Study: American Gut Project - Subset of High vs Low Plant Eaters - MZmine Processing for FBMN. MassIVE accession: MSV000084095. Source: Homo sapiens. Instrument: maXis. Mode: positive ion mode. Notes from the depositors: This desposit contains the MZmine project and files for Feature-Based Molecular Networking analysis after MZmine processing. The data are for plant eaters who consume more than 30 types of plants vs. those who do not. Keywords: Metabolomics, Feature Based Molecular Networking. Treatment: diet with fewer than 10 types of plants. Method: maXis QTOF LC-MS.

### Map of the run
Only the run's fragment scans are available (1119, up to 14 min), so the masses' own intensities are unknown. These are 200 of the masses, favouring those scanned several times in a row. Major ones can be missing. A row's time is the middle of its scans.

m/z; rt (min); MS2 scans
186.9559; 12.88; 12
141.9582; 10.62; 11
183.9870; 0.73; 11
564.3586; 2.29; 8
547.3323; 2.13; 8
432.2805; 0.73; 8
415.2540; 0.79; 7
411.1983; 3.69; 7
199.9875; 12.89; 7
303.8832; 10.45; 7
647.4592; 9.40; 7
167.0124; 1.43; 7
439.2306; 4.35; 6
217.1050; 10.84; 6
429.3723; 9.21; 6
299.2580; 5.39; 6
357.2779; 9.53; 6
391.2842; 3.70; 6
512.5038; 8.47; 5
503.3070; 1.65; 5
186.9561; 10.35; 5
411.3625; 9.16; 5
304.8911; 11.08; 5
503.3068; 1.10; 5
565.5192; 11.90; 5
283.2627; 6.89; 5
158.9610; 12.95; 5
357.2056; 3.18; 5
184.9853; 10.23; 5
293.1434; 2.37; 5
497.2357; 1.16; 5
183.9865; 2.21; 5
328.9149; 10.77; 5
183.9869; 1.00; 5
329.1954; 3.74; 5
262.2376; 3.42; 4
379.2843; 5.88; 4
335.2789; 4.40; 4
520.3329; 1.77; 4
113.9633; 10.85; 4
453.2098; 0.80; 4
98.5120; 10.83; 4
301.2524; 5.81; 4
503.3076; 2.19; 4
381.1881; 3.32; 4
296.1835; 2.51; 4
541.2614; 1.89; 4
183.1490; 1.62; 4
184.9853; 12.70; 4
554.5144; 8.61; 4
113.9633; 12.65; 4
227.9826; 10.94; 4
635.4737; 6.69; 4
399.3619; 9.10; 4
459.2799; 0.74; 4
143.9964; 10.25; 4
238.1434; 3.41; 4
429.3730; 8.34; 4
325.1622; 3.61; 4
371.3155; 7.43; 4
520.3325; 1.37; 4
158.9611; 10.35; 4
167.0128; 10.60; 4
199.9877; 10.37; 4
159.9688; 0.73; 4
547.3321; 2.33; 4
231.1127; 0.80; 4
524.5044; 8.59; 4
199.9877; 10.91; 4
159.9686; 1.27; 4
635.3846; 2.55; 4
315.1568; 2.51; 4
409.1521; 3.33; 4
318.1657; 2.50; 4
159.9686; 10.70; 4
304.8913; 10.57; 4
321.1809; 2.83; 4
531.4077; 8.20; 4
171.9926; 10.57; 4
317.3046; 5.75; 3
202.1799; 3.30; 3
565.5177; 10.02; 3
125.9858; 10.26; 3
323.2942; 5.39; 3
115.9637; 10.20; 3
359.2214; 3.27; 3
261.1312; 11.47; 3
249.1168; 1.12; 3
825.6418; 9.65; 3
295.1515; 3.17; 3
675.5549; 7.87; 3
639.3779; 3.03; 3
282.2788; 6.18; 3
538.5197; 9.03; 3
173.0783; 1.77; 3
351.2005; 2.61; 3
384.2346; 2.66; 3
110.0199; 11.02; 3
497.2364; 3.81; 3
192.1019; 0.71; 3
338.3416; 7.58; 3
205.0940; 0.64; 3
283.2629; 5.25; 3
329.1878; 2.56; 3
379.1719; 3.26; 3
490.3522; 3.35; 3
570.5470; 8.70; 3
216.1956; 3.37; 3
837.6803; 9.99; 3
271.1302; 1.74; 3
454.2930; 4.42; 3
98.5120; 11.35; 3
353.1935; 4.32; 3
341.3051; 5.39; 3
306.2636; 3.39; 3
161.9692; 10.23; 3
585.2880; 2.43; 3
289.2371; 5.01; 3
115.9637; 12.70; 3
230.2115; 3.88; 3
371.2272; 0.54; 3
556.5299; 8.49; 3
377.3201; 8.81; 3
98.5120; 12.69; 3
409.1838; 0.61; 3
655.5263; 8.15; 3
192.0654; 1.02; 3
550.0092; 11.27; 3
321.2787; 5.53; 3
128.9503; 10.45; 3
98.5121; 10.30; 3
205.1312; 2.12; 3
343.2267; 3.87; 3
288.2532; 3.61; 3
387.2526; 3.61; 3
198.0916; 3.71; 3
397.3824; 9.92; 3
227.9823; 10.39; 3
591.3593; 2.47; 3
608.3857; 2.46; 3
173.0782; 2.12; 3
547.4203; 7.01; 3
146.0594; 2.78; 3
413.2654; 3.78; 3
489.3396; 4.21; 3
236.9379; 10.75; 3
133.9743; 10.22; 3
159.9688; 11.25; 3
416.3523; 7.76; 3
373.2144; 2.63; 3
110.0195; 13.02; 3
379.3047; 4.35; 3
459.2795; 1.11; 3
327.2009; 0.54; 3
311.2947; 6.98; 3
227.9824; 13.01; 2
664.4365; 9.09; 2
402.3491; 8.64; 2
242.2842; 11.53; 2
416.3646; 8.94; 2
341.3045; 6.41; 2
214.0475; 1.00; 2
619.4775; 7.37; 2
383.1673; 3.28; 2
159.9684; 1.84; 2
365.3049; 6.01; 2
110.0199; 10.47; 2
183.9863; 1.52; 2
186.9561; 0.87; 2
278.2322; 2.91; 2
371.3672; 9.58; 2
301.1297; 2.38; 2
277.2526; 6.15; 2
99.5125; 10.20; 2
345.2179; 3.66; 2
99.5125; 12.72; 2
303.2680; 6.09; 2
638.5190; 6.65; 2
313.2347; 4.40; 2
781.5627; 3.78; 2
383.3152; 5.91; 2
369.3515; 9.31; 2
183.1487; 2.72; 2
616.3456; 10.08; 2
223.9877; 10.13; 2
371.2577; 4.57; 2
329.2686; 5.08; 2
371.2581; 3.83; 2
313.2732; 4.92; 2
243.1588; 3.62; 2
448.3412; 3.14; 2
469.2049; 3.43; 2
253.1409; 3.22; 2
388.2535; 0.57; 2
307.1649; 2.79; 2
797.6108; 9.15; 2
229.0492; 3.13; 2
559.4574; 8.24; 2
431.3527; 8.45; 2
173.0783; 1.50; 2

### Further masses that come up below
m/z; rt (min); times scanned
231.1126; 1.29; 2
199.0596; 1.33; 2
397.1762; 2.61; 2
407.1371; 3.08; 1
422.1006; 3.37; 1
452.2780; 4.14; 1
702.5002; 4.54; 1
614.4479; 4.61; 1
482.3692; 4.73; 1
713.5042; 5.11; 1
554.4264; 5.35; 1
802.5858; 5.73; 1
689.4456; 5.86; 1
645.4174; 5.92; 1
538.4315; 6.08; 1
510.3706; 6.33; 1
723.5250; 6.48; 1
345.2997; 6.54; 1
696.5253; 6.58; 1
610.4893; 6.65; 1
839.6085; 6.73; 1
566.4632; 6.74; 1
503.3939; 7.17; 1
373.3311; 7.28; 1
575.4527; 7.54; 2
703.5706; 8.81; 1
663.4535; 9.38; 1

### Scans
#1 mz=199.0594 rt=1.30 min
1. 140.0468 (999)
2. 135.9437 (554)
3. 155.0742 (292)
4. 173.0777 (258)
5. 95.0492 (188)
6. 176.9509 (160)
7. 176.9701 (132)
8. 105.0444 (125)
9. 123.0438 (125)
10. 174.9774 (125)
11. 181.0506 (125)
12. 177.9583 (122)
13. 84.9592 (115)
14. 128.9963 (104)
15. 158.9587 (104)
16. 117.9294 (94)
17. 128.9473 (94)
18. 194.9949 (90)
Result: Tentatively Syringic acid, COc1cc(C(=O)O)cc(OC)c1O or a related isomer (C9H10O5, [M+H]+). Much of the strong signal is not assigned to this ion.

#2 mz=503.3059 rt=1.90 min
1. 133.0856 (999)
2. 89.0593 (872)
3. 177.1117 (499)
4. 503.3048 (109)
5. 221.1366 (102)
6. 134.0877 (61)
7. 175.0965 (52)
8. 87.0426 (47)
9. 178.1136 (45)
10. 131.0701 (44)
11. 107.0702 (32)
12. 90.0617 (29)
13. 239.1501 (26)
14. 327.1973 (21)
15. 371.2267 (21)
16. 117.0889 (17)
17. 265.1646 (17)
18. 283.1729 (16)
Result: Putatively undecaethylene glycol (C22H46O12, [M+H]+): OCCOCCOCCOCCOCCOCCOCCOCCOCCOCCOCCO. Belongs to Organic oxygen compounds / Organooxygen compounds.
Peaks: 89.0593 = C4H9O2+ | 107.0702 = C4H11O3+ | 131.0701 = C6H11O3+ | 133.0856 = C6H13O3+ | 175.0965 = C8H15O4+ | 177.1117 = C8H17O4+ | 265.1646 = C12H25O6+ | 503.3048 = precursor

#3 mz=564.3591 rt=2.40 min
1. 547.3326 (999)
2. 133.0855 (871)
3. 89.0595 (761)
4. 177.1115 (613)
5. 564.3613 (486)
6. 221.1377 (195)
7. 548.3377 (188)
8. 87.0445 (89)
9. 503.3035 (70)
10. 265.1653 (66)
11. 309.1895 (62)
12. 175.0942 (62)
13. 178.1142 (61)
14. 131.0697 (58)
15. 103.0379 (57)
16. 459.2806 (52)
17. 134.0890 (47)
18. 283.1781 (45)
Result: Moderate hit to dodecaethylene glycol, OCCOCCOCCOCCOCCOCCOCCOCCOCCOCCOCCOCCO; C24H50O13 as [M+NH4]+. The formula is firmer than the structure. Belongs to Organic oxygen compounds > Organooxygen compounds.
Peaks: 87.0445 = C4H7O2+ | 89.0595 = C4H9O2+ | 131.0697 = C6H11O3+ | 133.0855 = C6H13O3+ | 177.1115 = C8H17O4+ | 221.1377 = C10H21O5+ | 265.1653 = C12H25O6+ | 309.1895 = C14H29O7+ | 503.3035 = C22H47O12+ | 547.3326 = C24H51O13+ | 564.3613 = precursor

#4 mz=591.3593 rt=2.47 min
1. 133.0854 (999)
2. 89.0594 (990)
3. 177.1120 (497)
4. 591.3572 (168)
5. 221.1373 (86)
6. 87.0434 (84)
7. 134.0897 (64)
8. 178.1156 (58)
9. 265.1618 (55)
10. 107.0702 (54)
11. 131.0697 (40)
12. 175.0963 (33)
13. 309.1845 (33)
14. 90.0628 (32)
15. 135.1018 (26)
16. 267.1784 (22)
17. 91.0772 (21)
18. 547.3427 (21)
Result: Putatively HO-PEG13-OH (C26H54O14, [M+H]+): OCCOCCOCCOCCOCCOCCOCCOCCOCCOCCOCCOCCOCCO.
Peaks: 87.0434 = C4H7O2+ | 89.0594 = C4H9O2+ | 131.0697 = C6H11O3+ | 133.0854 = C6H13O3+ | 135.1018 = C6H15O3+ | 175.0963 = C8H15O4+ | 177.1120 = C8H17O4+ | 221.1373 = C10H21O5+ | 591.3572 = precursor

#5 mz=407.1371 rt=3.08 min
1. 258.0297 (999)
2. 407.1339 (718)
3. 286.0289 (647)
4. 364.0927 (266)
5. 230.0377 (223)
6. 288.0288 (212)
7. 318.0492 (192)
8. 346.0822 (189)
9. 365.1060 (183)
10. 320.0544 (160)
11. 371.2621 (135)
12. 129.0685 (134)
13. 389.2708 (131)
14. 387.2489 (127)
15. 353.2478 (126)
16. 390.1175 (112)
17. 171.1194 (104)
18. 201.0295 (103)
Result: Likely Amlodipine metabolite M9, CCOC(=O)c1c(COCCN)nc(C)c(C(=O)OC)c1-c1ccccc1Cl or a close isomer (C20H23ClN2O5, [M+H]+).

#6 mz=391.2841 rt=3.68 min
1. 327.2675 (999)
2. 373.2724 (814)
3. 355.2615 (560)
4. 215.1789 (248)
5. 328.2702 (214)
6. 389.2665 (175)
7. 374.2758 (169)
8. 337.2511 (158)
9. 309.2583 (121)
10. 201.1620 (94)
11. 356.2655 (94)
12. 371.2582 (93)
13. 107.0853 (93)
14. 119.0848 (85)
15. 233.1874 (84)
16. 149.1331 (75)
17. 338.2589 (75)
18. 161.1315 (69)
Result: [M+H]+ of C24H38O4. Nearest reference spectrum 12-Ketolithocholic acid, CC(CCC(=O)O)C1CCC2C3CCC4CC(O)CCC4(C)C3CC(=O)C12C; the fit is partial, so an isomer is as likely. Class: Lipids and lipid-like molecules > Steroids and steroid derivatives.
Peaks: 107.0853 = C8H11+ | 119.0848 = C9H11+ | 149.1331 = C11H17+ | 161.1315 = C12H17+ | 215.1789 = C16H23+ | 309.2583 = C23H33+ | 327.2675 = C23H35O+ | 337.2511 = C24H33O+ | 355.2615 = C24H35O2+ | 373.2724 = C24H37O3+

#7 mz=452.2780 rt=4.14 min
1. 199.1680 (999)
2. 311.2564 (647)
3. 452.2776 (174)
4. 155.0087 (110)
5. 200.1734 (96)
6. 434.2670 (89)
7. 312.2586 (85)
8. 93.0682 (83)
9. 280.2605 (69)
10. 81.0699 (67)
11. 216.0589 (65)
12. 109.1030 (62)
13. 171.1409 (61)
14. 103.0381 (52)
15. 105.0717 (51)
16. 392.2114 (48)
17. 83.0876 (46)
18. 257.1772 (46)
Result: [M+H]+ of LPE 16:1, C21H42NO7P (rule-based lipid annotation).
Peaks: 81.0699 = C6H9+ | 103.0381 = C4H7O3+ | 199.1680 = C12H23O2+ | 311.2564 = C19H35O3+ | 434.2670 = C21H41NO6P+ | 452.2776 = precursor

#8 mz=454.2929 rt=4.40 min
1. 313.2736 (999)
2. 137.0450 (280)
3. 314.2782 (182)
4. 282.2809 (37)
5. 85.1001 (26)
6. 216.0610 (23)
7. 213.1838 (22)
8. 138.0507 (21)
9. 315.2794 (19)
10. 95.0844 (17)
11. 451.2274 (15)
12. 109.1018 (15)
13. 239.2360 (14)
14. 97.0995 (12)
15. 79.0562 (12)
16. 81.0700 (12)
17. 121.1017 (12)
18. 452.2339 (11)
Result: Level 3: LPE 16:0 | C21H44NO7P | [M+H]+.
Peaks: 313.2736 = C19H37O3+

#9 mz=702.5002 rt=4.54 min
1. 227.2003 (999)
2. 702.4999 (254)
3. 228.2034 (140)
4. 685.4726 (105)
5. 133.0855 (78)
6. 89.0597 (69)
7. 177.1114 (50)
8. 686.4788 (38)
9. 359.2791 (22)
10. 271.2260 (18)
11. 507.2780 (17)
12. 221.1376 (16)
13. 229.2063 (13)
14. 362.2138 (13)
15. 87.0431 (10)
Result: Likely CCCCCCCCCCCC(=O)OCCOCCOCCOCCOCCOCCOCCOCCOCCOCCOCCO or a close isomer (C34H68O13, [M+NH4]+). Likely class: Fatty Acyls.
Peaks: 89.0597 = C4H9O2+ | 133.0855 = C6H13O3+ | 177.1114 = C8H17O4+ | 227.2003 = C14H27O2+ | 685.4726 = C34H69O13+ | 702.4999 = precursor

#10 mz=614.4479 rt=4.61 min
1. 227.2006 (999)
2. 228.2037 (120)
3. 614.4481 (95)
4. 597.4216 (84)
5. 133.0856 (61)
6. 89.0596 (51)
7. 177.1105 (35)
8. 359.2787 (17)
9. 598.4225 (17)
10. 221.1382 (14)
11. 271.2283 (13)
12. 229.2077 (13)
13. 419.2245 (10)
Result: Likely CCCCCCCCCCCC(=O)OCCOCCOCCOCCOCCOCCOCCOCCOCCO or a close isomer (C30H60O11, [M+NH4]+). Likely class: Fatty Acyls.
Peaks: 89.0596 = C4H9O2+ | 133.0856 = C6H13O3+ | 227.2006 = C14H27O2+ | 597.4216 = C30H61O11+ | 614.4481 = precursor

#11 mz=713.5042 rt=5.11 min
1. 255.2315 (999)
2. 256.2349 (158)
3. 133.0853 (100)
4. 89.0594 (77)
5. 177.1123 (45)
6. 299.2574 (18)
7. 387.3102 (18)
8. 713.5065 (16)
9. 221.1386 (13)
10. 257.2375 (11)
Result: Likely CCCCCCCCCCCCCC(=O)OCCOCCOCCOCCOCCOCCOCCOCCOCCOCCOCCO or a close isomer (C36H72O13, [M+H]+).
Peaks: 89.0594 = C4H9O2+ | 133.0853 = C6H13O3+ | 177.1123 = C8H17O4+ | 255.2315 = C16H31O2+ | 713.5065 = precursor

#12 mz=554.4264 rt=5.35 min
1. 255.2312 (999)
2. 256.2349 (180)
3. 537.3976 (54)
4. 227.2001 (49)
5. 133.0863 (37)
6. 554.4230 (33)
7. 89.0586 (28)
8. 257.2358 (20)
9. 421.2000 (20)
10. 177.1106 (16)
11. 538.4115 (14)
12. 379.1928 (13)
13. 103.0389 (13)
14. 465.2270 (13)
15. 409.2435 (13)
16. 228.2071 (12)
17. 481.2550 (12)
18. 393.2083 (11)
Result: Tentatively CCCCCCCCCCCCCC(=O)OCCOCCOCCOCCOCCOCCOCCO or a related isomer (C28H56O9, [M+NH4]+). Likely class: Fatty Acyls.
Peaks: 227.2001 = C14H27O2+ | 255.2312 = C16H31O2+ | 537.3976 = C28H57O9+ | 554.4230 = precursor

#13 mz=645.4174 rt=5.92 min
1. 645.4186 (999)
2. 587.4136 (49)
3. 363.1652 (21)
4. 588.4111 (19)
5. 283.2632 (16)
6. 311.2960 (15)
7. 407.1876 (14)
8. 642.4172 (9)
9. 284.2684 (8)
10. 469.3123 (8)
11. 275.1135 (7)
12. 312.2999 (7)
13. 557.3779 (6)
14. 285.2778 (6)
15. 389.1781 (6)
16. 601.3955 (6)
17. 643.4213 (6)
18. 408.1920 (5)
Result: Likely CCCCCCCCCCCCCCCC(=O)OCCOCCOCCOCCOCCOCCOCCOCC(=O)O or a close isomer (C32H62O11, [M+Na]+).
Peaks: 275.1135 = C12H19O7+ | 283.2632 = C18H35O2+ | 285.2778 = C18H37O2+ | 363.1652 = C16H27O9+ | 389.1781 = C16H30NaO9+ | 407.1876 = C16H32NaO10+ | 469.3123 = C24H46NaO7+ | 645.4186 = precursor

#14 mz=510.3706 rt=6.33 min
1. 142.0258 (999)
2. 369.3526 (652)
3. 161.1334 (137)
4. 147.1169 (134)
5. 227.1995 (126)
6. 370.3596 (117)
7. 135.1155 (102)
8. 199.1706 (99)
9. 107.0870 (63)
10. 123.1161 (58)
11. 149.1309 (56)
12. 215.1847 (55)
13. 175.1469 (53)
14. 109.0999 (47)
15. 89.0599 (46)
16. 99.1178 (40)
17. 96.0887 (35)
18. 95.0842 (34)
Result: [M+H]+ of C29H52NO4P; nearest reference CC(C)CCCC(C)C1CCC2C3CC=C4CC(OP(=O)(O)OCCN)CCC4(C)C3CCC12C, or a close isomer.
Peaks: 123.1161 = C9H15+ | 135.1155 = C10H15+ | 142.0258 = C2H9NO4P+ | 147.1169 = C11H15+ | 175.1469 = C13H19+ | 369.3526 = C27H45+

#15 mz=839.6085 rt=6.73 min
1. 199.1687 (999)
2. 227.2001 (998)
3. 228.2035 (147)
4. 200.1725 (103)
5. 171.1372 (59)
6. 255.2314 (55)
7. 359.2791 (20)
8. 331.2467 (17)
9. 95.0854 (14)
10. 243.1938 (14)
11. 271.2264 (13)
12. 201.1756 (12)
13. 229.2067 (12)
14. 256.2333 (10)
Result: Likely CCCCCCCCCCCC(=O)OCCOCCOCCOCCOCCOCCOCCOCCOCCOCCOCCOC(=O)CCCCCCCCC or a close isomer (C44H86O14, [M+H]+).
Peaks: 171.1372 = C10H19O2+ | 199.1687 = C12H23O2+ | 227.2001 = C14H27O2+ | 255.2314 = C16H31O2+

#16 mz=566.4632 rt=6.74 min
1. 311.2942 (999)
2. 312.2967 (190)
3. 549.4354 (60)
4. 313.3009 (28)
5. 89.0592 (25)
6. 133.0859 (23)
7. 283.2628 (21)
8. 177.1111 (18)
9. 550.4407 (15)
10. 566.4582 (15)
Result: Likely CCCCCCCCCCCCCCCCCC(=O)OCCOCCOCCOCCOCCOCCO or a close isomer (C30H60O8, [M+NH4]+). Likely class: Fatty Acyls.
Peaks: 311.2942 = C20H39O2+ | 549.4354 = C30H61O8+ | 566.4582 = precursor

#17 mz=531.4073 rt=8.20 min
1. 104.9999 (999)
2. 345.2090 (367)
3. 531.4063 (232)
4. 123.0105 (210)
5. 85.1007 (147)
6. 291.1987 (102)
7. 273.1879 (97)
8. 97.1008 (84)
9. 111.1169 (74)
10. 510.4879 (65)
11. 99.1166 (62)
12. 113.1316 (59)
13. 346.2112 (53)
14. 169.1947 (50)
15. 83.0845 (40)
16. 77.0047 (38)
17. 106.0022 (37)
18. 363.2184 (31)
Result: Level 2: C30H58O5S | [M+H]+ | C(CCCC(O)CCCCC)CCOC(=O)CCSCCC(=O)OCCCCCCCCCCCC Chain isomers are possible. (Organic acids and derivatives / Carboxylic acids and derivatives).
Peaks: 77.0047 = C2H5OS+ | 83.0845 = C6H11+ | 85.1007 = C6H13+ | 97.1008 = C7H13+ | 99.1166 = C7H15+ | 104.9999 = C3H5O2S+ | 111.1169 = C8H15+ | 113.1316 = C8H17+ | 123.0105 = C3H7O3S+ | 169.1947 = C12H25+ | 273.1879 = C15H29O2S+ | 291.1987 = C15H31O3S+ | 345.2090 = C18H33O4S+ | 363.2184 = C18H35O5S+ | 531.4063 = precursor

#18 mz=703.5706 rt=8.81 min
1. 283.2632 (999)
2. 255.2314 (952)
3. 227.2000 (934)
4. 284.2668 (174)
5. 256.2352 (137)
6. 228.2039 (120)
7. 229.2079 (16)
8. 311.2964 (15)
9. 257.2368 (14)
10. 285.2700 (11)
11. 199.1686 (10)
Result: Likely CCCCCCCCCCCCCCCC(=O)OCCOCCOCCOCCOCCOCCOC(=O)CCCCCCCCCCC or a close isomer (C40H78O9, [M+H]+).
Peaks: 227.2000 = C14H27O2+ | 255.2314 = C16H31O2+ | 283.2632 = C18H35O2+

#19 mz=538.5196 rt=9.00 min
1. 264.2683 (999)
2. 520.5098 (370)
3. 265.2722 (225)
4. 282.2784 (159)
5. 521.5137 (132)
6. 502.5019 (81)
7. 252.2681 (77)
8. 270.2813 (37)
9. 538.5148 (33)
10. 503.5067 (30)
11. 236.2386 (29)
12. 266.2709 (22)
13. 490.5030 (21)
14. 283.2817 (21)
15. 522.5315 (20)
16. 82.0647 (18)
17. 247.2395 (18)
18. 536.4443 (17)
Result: Fragments are those of a ceramide. Mass fits Cer 18:1;O2/16:0, C34H67NO3, as [M+H]+.
Peaks: 252.2681 = C17H34N+ | 264.2683 = C18H34N+ | 282.2784 = C18H36NO+ | 520.5098 = C34H66NO2+ | 538.5148 = precursor

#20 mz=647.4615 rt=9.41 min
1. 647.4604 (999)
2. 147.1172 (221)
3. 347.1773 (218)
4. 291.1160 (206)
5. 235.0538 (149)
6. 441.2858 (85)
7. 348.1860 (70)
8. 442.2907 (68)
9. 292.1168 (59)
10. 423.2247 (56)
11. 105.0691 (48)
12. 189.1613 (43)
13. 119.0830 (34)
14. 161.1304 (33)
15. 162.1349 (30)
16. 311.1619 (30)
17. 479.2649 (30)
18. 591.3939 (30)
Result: Tentatively Irgafos 168, CC(C)(C)c1ccc(OP(Oc2ccc(C(C)(C)C)cc2C(C)(C)C)Oc2ccc(C(C)(C)C)cc2C(C)(C)C)c(C(C)(C)C)c1 (C42H63O3P, [M+H]+). Likely class: Benzene and substituted derivatives.
Peaks: 105.0691 = C8H9+ | 147.1172 = C11H15+ | 291.1160 = C23H15+ | 591.3939 = C38H56O3P+ | 647.4604 = precursor
Possible structures for C42H63O3P [M+H]+ (probability): Irgafos 168, CC(C)(C)c1ccc(OP(Oc2ccc(C(C)(C)C)cc2C(C)(C)C)Oc2ccc(C(C)(C)C)cc2C(C)(C)C)c(C(C)(C)C)c1, p=0.66 | tris[2-tert-butyl-4-(2-methylpropyl)phenyl] phosphite, CC(C)Cc1ccc(OP(Oc2ccc(CC(C)C)cc2C(C)(C)C)Oc2ccc(CC(C)C)cc2C(C)(C)C)c(C(C)(C)C)c1, p=0.03 | none of these, p=0.31

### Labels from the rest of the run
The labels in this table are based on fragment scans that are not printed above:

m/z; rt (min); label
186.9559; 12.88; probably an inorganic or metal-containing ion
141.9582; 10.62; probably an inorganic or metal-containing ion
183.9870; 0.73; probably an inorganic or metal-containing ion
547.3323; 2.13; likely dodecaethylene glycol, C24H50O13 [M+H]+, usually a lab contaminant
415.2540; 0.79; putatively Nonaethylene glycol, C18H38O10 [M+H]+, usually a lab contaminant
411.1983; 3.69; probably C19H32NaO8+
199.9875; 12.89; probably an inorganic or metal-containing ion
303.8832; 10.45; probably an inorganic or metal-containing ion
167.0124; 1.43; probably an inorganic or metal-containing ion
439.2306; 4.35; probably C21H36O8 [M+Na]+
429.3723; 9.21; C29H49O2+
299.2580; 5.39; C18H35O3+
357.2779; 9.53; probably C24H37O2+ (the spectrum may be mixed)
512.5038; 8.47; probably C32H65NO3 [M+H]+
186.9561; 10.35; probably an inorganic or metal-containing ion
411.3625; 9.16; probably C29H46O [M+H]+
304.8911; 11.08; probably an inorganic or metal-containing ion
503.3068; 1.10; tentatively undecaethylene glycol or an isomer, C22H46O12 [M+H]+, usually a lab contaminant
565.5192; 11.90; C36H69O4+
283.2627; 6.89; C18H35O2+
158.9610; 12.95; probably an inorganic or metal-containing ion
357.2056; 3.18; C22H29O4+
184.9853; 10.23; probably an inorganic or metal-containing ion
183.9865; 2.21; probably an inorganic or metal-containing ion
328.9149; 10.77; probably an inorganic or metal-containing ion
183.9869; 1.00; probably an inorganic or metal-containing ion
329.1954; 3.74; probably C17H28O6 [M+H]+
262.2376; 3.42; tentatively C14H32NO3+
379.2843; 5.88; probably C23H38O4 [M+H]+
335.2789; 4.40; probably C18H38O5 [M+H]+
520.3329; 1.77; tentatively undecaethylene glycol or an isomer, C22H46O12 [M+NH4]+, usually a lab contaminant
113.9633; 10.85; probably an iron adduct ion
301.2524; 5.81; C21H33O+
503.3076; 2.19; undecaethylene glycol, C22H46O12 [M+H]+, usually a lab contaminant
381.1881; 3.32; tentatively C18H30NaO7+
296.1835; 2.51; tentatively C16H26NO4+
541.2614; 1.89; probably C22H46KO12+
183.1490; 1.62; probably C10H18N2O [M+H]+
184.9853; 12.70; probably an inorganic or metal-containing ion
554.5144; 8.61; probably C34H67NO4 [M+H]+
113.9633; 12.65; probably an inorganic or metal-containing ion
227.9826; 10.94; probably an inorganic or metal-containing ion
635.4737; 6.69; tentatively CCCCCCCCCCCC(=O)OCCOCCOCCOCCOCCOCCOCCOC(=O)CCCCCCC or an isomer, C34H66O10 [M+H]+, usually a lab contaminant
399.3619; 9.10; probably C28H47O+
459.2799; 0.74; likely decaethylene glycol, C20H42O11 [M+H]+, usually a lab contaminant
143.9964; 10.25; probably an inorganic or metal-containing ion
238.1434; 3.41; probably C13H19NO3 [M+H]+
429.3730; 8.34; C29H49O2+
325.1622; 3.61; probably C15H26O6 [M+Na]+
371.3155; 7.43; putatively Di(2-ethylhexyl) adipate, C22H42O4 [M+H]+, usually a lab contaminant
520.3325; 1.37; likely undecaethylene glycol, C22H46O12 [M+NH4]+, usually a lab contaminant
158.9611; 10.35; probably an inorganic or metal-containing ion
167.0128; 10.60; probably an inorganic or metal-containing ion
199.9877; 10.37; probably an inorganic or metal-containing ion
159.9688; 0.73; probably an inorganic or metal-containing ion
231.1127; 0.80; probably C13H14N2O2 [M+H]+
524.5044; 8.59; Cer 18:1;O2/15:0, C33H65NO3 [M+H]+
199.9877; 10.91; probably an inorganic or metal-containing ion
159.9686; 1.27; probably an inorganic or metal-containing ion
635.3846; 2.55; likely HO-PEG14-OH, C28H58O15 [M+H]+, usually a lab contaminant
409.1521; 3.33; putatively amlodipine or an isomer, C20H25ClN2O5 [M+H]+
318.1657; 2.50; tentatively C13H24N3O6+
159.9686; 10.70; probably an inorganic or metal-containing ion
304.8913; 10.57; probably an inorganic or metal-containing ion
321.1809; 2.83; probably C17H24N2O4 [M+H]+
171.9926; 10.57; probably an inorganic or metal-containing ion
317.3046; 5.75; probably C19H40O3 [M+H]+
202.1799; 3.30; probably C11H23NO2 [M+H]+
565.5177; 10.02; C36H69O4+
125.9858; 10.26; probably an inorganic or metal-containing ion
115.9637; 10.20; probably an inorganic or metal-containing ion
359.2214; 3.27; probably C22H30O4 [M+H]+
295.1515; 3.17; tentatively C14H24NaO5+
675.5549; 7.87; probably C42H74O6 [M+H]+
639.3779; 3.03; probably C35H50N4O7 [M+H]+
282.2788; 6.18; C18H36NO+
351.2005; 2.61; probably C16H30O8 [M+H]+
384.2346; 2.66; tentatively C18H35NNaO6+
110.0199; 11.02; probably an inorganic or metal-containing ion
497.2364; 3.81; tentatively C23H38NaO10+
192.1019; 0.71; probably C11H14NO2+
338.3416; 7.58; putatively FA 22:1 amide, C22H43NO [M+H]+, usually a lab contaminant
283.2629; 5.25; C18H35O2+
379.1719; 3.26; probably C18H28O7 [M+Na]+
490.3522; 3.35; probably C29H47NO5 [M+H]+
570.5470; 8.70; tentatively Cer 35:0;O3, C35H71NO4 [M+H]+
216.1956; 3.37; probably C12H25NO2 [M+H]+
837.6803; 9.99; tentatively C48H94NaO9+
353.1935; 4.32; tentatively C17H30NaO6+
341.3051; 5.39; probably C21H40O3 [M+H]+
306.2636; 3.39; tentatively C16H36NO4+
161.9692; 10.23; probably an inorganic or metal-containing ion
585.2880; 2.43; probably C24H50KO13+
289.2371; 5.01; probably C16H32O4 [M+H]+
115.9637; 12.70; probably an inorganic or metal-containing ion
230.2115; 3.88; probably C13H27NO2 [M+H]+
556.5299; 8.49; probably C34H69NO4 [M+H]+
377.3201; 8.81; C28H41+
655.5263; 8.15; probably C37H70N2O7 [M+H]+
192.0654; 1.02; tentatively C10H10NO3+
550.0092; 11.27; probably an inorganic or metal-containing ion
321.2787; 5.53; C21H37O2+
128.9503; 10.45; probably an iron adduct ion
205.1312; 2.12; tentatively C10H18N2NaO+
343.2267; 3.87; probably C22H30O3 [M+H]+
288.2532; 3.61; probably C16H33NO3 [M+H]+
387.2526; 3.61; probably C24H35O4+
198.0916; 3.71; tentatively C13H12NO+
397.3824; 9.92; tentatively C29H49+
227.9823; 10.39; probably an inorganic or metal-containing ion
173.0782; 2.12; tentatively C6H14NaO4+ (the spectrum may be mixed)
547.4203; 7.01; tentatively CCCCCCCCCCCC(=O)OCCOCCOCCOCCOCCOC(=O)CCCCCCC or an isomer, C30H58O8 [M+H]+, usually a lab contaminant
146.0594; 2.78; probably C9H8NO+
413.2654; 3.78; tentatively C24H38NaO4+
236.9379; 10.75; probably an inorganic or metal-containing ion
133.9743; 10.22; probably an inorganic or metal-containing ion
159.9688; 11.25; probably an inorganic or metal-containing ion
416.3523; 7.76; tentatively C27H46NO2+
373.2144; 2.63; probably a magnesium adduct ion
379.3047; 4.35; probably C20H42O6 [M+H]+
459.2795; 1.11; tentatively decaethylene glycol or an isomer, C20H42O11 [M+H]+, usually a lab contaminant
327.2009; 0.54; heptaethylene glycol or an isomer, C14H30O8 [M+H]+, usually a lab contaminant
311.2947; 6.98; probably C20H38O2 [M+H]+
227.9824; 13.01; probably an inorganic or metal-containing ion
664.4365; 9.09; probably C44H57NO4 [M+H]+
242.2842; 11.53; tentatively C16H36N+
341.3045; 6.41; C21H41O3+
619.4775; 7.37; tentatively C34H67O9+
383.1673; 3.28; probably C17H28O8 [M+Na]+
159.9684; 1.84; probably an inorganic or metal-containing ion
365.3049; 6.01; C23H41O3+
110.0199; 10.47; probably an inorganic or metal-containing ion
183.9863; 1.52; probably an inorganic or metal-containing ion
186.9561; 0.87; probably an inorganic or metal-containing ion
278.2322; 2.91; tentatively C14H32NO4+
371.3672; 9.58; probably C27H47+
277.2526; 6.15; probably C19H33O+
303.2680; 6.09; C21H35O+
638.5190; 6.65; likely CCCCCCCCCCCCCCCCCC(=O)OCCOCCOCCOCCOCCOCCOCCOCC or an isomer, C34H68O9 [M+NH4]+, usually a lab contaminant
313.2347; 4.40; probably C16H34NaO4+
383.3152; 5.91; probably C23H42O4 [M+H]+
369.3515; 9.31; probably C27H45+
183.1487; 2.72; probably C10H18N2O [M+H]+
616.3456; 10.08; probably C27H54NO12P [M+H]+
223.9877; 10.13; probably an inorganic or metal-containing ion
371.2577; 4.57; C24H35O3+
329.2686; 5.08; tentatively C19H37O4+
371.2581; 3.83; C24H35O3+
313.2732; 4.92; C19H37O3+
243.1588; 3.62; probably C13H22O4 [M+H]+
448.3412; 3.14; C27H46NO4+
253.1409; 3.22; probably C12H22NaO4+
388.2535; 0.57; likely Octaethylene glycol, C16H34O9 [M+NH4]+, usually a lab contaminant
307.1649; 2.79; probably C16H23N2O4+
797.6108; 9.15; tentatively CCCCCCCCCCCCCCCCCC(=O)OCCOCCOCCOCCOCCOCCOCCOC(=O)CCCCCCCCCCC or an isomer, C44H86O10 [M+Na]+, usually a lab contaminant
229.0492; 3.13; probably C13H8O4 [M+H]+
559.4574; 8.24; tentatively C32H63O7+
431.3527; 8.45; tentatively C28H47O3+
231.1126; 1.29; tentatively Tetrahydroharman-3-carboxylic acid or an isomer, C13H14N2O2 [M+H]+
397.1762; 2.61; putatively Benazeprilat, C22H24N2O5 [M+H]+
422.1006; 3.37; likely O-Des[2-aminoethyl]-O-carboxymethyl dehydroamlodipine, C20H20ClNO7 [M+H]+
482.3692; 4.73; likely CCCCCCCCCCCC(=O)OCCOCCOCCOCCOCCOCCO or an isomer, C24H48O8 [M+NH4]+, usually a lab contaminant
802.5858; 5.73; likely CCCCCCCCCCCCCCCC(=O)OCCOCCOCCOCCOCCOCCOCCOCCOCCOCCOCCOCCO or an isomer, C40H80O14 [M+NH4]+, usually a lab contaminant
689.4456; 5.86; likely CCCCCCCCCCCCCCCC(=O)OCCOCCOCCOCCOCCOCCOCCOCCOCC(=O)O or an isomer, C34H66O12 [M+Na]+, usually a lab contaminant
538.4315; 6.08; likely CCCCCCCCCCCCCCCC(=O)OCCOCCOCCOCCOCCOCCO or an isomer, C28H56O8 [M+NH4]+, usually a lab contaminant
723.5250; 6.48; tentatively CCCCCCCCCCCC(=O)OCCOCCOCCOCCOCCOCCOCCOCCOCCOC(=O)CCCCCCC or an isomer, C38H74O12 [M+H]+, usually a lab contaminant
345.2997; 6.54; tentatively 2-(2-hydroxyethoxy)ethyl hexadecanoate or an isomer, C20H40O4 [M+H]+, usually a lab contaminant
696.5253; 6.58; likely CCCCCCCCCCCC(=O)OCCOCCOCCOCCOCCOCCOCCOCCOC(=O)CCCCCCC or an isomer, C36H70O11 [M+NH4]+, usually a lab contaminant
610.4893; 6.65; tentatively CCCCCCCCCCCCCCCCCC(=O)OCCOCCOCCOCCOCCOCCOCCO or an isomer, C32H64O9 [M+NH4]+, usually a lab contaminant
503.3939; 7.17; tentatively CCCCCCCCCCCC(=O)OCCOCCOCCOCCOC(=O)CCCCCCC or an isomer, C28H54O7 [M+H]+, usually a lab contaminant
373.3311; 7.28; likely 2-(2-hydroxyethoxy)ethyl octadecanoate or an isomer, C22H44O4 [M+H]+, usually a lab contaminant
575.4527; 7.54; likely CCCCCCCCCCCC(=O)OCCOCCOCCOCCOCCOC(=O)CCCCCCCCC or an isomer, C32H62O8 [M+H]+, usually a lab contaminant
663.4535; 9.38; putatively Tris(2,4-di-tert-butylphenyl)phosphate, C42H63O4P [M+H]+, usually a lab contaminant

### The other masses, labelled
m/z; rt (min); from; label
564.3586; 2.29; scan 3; tentatively dodecaethylene glycol or an isomer, C24H50O13 [M+NH4]+, usually a lab contaminant
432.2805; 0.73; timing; probably [M+NH4]+ of the molecule that gives 415.2540 (putatively Nonaethylene glycol), usually a lab contaminant
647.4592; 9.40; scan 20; tentatively Irgafos 168, C42H63O3P [M+H]+, usually a lab contaminant
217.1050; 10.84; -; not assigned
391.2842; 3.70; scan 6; tentatively 12-Ketolithocholic acid or an isomer, C24H38O4 [M+H]+
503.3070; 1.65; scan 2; putatively undecaethylene glycol, C22H46O12 [M+H]+, usually a lab contaminant
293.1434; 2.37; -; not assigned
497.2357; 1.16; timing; probably [M+K]+ of the molecule that gives 459.2795 (tentatively decaethylene glycol or an isomer), usually a lab contaminant
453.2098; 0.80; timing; probably [M+K]+ of the molecule that gives 415.2540 (putatively Nonaethylene glycol), usually a lab contaminant
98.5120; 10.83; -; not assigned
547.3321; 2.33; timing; probably [M+H]+ of the molecule that gives 564.3586 (tentatively dodecaethylene glycol or an isomer), usually a lab contaminant
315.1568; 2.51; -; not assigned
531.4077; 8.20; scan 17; putatively CCCCCCCCCCCCOC(=O)CCSCCC(=O)OCCCCCCC(O)CCCCC or an isomer, C30H58O5S [M+H]+, usually a lab contaminant
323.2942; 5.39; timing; probably [M+H-H2O]+ of the molecule that gives 341.3051 (C21H40O3)
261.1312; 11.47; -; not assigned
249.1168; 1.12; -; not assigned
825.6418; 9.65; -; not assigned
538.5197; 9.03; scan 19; Cer 18:1;O2/16:0, C34H67NO3 [M+H]+
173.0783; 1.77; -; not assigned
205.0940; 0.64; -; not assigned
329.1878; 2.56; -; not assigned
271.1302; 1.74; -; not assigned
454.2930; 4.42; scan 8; LPE 16:0, C21H44NO7P [M+H]+
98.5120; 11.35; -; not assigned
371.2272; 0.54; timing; probably [M+H]+ of the molecule that gives 388.2535 (likely Octaethylene glycol), usually a lab contaminant
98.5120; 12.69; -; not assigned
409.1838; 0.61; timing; probably [M+K]+ of the molecule that gives 388.2535 (likely Octaethylene glycol), usually a lab contaminant
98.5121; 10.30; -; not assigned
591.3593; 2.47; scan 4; putatively HO-PEG13-OH, C26H54O14 [M+H]+, usually a lab contaminant
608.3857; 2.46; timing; probably [M+NH4]+ of the molecule that gives 591.3593 (putatively HO-PEG13-OH), usually a lab contaminant
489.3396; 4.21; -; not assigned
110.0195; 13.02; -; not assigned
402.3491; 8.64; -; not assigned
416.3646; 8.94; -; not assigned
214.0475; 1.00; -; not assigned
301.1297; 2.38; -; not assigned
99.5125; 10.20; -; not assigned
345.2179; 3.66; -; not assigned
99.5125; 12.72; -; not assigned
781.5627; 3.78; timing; probably [2M+H]+ of the molecule that gives 391.2842 (tentatively 12-Ketolithocholic acid or an isomer)
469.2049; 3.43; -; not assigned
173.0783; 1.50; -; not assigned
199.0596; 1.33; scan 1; tentatively Syringic acid or an isomer, C9H10O5 [M+H]+ (the spectrum may be mixed)
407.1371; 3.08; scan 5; likely Amlodipine metabolite M9 or an isomer, C20H23ClN2O5 [M+H]+
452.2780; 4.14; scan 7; LPE 16:1, C21H42NO7P [M+H]+
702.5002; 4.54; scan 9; likely CCCCCCCCCCCC(=O)OCCOCCOCCOCCOCCOCCOCCOCCOCCOCCOCCO or an isomer, C34H68O13 [M+NH4]+, usually a lab contaminant
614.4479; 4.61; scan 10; likely CCCCCCCCCCCC(=O)OCCOCCOCCOCCOCCOCCOCCOCCOCCO or an isomer, C30H60O11 [M+NH4]+, usually a lab contaminant
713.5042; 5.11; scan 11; likely CCCCCCCCCCCCCC(=O)OCCOCCOCCOCCOCCOCCOCCOCCOCCOCCOCCO or an isomer, C36H72O13 [M+H]+, usually a lab contaminant
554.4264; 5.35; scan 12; tentatively CCCCCCCCCCCCCC(=O)OCCOCCOCCOCCOCCOCCOCCO or an isomer, C28H56O9 [M+NH4]+, usually a lab contaminant
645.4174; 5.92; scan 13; likely CCCCCCCCCCCCCCCC(=O)OCCOCCOCCOCCOCCOCCOCCOCC(=O)O or an isomer, C32H62O11 [M+Na]+, usually a lab contaminant
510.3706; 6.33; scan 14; tentatively CC(C)CCCC(C)C1CCC2C3CC=C4CC(OP(=O)(O)OCCN)CCC4(C)C3CCC12C or an isomer, C29H52NO4P [M+H]+
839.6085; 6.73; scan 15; likely CCCCCCCCCCCC(=O)OCCOCCOCCOCCOCCOCCOCCOCCOCCOCCOCCOC(=O)CCCCCCCCC or an isomer, C44H86O14 [M+H]+, usually a lab contaminant
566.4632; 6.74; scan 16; likely CCCCCCCCCCCCCCCCCC(=O)OCCOCCOCCOCCOCCOCCO or an isomer, C30H60O8 [M+NH4]+, usually a lab contaminant
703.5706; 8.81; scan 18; likely CCCCCCCCCCCCCCCC(=O)OCCOCCOCCOCCOCCOCCOC(=O)CCCCCCCCCCC or an isomer, C40H78O9 [M+H]+, usually a lab contaminant

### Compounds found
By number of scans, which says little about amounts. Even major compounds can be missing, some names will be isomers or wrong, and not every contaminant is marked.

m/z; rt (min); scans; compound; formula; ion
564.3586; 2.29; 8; tentatively dodecaethylene glycol or an isomer, usually a lab contaminant; C24H50O13; [M+NH4]+
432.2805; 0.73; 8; putatively Nonaethylene glycol, usually a lab contaminant; C18H38O10; probably [M+NH4]+
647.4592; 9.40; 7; tentatively Irgafos 168, usually a lab contaminant; C42H63O3P; [M+H]+
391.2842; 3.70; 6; tentatively 12-Ketolithocholic acid or an isomer; C24H38O4; [M+H]+
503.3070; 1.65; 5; putatively undecaethylene glycol, usually a lab contaminant; C22H46O12; [M+H]+
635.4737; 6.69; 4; tentatively CCCCCCCCCCCC(=O)OCCOCCOCCOCCOCCOCCOCCOC(=O)CCCCCCC or an isomer, usually a lab contaminant; C34H66O10; [M+H]+
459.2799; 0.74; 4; likely decaethylene glycol, usually a lab contaminant; C20H42O11; [M+H]+
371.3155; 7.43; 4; putatively Di(2-ethylhexyl) adipate, usually a lab contaminant; C22H42O4; [M+H]+
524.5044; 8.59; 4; Cer 18:1;O2/15:0; C33H65NO3; [M+H]+
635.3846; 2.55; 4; likely HO-PEG14-OH, usually a lab contaminant; C28H58O15; [M+H]+
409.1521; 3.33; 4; putatively amlodipine or an isomer; C20H25ClN2O5; [M+H]+
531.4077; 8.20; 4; putatively CCCCCCCCCCCCOC(=O)CCSCCC(=O)OCCCCCCC(O)CCCCC or an isomer, usually a lab contaminant; C30H58O5S; [M+H]+
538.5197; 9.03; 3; Cer 18:1;O2/16:0; C34H67NO3; [M+H]+
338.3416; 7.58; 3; putatively FA 22:1 amide, usually a lab contaminant; C22H43NO; [M+H]+
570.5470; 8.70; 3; tentatively Cer 35:0;O3; C35H71NO4; [M+H]+
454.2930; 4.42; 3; LPE 16:0; C21H44NO7P; [M+H]+
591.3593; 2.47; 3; putatively HO-PEG13-OH, usually a lab contaminant; C26H54O14; [M+H]+
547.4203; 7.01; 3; tentatively CCCCCCCCCCCC(=O)OCCOCCOCCOCCOCCOC(=O)CCCCCCC or an isomer, usually a lab contaminant; C30H58O8; [M+H]+
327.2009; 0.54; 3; heptaethylene glycol or an isomer, usually a lab contaminant; C14H30O8; [M+H]+
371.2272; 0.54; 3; likely Octaethylene glycol, usually a lab contaminant; C16H34O9; probably [M+H]+
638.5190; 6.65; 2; likely CCCCCCCCCCCCCCCCCC(=O)OCCOCCOCCOCCOCCOCCOCCOCC or an isomer, usually a lab contaminant; C34H68O9; [M+NH4]+
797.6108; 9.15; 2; tentatively CCCCCCCCCCCCCCCCCC(=O)OCCOCCOCCOCCOCCOCCOCCOC(=O)CCCCCCCCCCC or an isomer, usually a lab contaminant; C44H86O10; [M+Na]+
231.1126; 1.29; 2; tentatively Tetrahydroharman-3-carboxylic acid or an isomer; C13H14N2O2; [M+H]+
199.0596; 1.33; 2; tentatively Syringic acid or an isomer (the spectrum may be mixed); C9H10O5; [M+H]+
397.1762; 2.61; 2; putatively Benazeprilat; C22H24N2O5; [M+H]+
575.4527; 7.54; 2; likely CCCCCCCCCCCC(=O)OCCOCCOCCOCCOCCOC(=O)CCCCCCCCC or an isomer, usually a lab contaminant; C32H62O8; [M+H]+
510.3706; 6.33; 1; tentatively CC(C)CCCC(C)C1CCC2C3CC=C4CC(OP(=O)(O)OCCN)CCC4(C)C3CCC12C or an isomer; C29H52NO4P; [M+H]+
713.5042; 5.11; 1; likely CCCCCCCCCCCCCC(=O)OCCOCCOCCOCCOCCOCCOCCOCCOCCOCCOCCO or an isomer, usually a lab contaminant; C36H72O13; [M+H]+
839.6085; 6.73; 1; likely CCCCCCCCCCCC(=O)OCCOCCOCCOCCOCCOCCOCCOCCOCCOCCOCCOC(=O)CCCCCCCCC or an isomer, usually a lab contaminant; C44H86O14; [M+H]+
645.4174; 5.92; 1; likely CCCCCCCCCCCCCCCC(=O)OCCOCCOCCOCCOCCOCCOCCOCC(=O)O or an isomer, usually a lab contaminant; C32H62O11; [M+Na]+
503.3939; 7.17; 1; tentatively CCCCCCCCCCCC(=O)OCCOCCOCCOCCOC(=O)CCCCCCC or an isomer, usually a lab contaminant; C28H54O7; [M+H]+
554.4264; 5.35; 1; tentatively CCCCCCCCCCCCCC(=O)OCCOCCOCCOCCOCCOCCOCCO or an isomer, usually a lab contaminant; C28H56O9; [M+NH4]+
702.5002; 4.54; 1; likely CCCCCCCCCCCC(=O)OCCOCCOCCOCCOCCOCCOCCOCCOCCOCCOCCO or an isomer, usually a lab contaminant; C34H68O13; [M+NH4]+
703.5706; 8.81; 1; likely CCCCCCCCCCCCCCCC(=O)OCCOCCOCCOCCOCCOCCOC(=O)CCCCCCCCCCC or an isomer, usually a lab contaminant; C40H78O9; [M+H]+
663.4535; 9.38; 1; putatively Tris(2,4-di-tert-butylphenyl)phosphate, usually a lab contaminant; C42H63O4P; [M+H]+
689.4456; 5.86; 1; likely CCCCCCCCCCCCCCCC(=O)OCCOCCOCCOCCOCCOCCOCCOCCOCC(=O)O or an isomer, usually a lab contaminant; C34H66O12; [M+Na]+
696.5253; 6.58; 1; likely CCCCCCCCCCCC(=O)OCCOCCOCCOCCOCCOCCOCCOCCOC(=O)CCCCCCC or an isomer, usually a lab contaminant; C36H70O11; [M+NH4]+
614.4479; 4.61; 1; likely CCCCCCCCCCCC(=O)OCCOCCOCCOCCOCCOCCOCCOCCOCCO or an isomer, usually a lab contaminant; C30H60O11; [M+NH4]+
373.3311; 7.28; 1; likely 2-(2-hydroxyethoxy)ethyl octadecanoate or an isomer, usually a lab contaminant; C22H44O4; [M+H]+
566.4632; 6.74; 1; likely CCCCCCCCCCCCCCCCCC(=O)OCCOCCOCCOCCOCCOCCO or an isomer, usually a lab contaminant; C30H60O8; [M+NH4]+
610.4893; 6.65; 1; tentatively CCCCCCCCCCCCCCCCCC(=O)OCCOCCOCCOCCOCCOCCOCCO or an isomer, usually a lab contaminant; C32H64O9; [M+NH4]+
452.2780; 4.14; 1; LPE 16:1; C21H42NO7P; [M+H]+
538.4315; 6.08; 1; likely CCCCCCCCCCCCCCCC(=O)OCCOCCOCCOCCOCCOCCO or an isomer, usually a lab contaminant; C28H56O8; [M+NH4]+
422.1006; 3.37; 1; likely O-Des[2-aminoethyl]-O-carboxymethyl dehydroamlodipine; C20H20ClNO7; [M+H]+
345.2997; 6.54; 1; tentatively 2-(2-hydroxyethoxy)ethyl hexadecanoate or an isomer, usually a lab contaminant; C20H40O4; [M+H]+
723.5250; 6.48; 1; tentatively CCCCCCCCCCCC(=O)OCCOCCOCCOCCOCCOCCOCCOCCOCCOC(=O)CCCCCCC or an isomer, usually a lab contaminant; C38H74O12; [M+H]+
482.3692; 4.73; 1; likely CCCCCCCCCCCC(=O)OCCOCCOCCOCCOCCOCCO or an isomer, usually a lab contaminant; C24H48O8; [M+NH4]+
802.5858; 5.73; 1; likely CCCCCCCCCCCCCCCC(=O)OCCOCCOCCOCCOCCOCCOCCOCCOCCOCCOCCOCCO or an isomer, usually a lab contaminant; C40H80O14; [M+NH4]+
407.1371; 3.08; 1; likely Amlodipine metabolite M9 or an isomer; C20H23ClN2O5; [M+H]+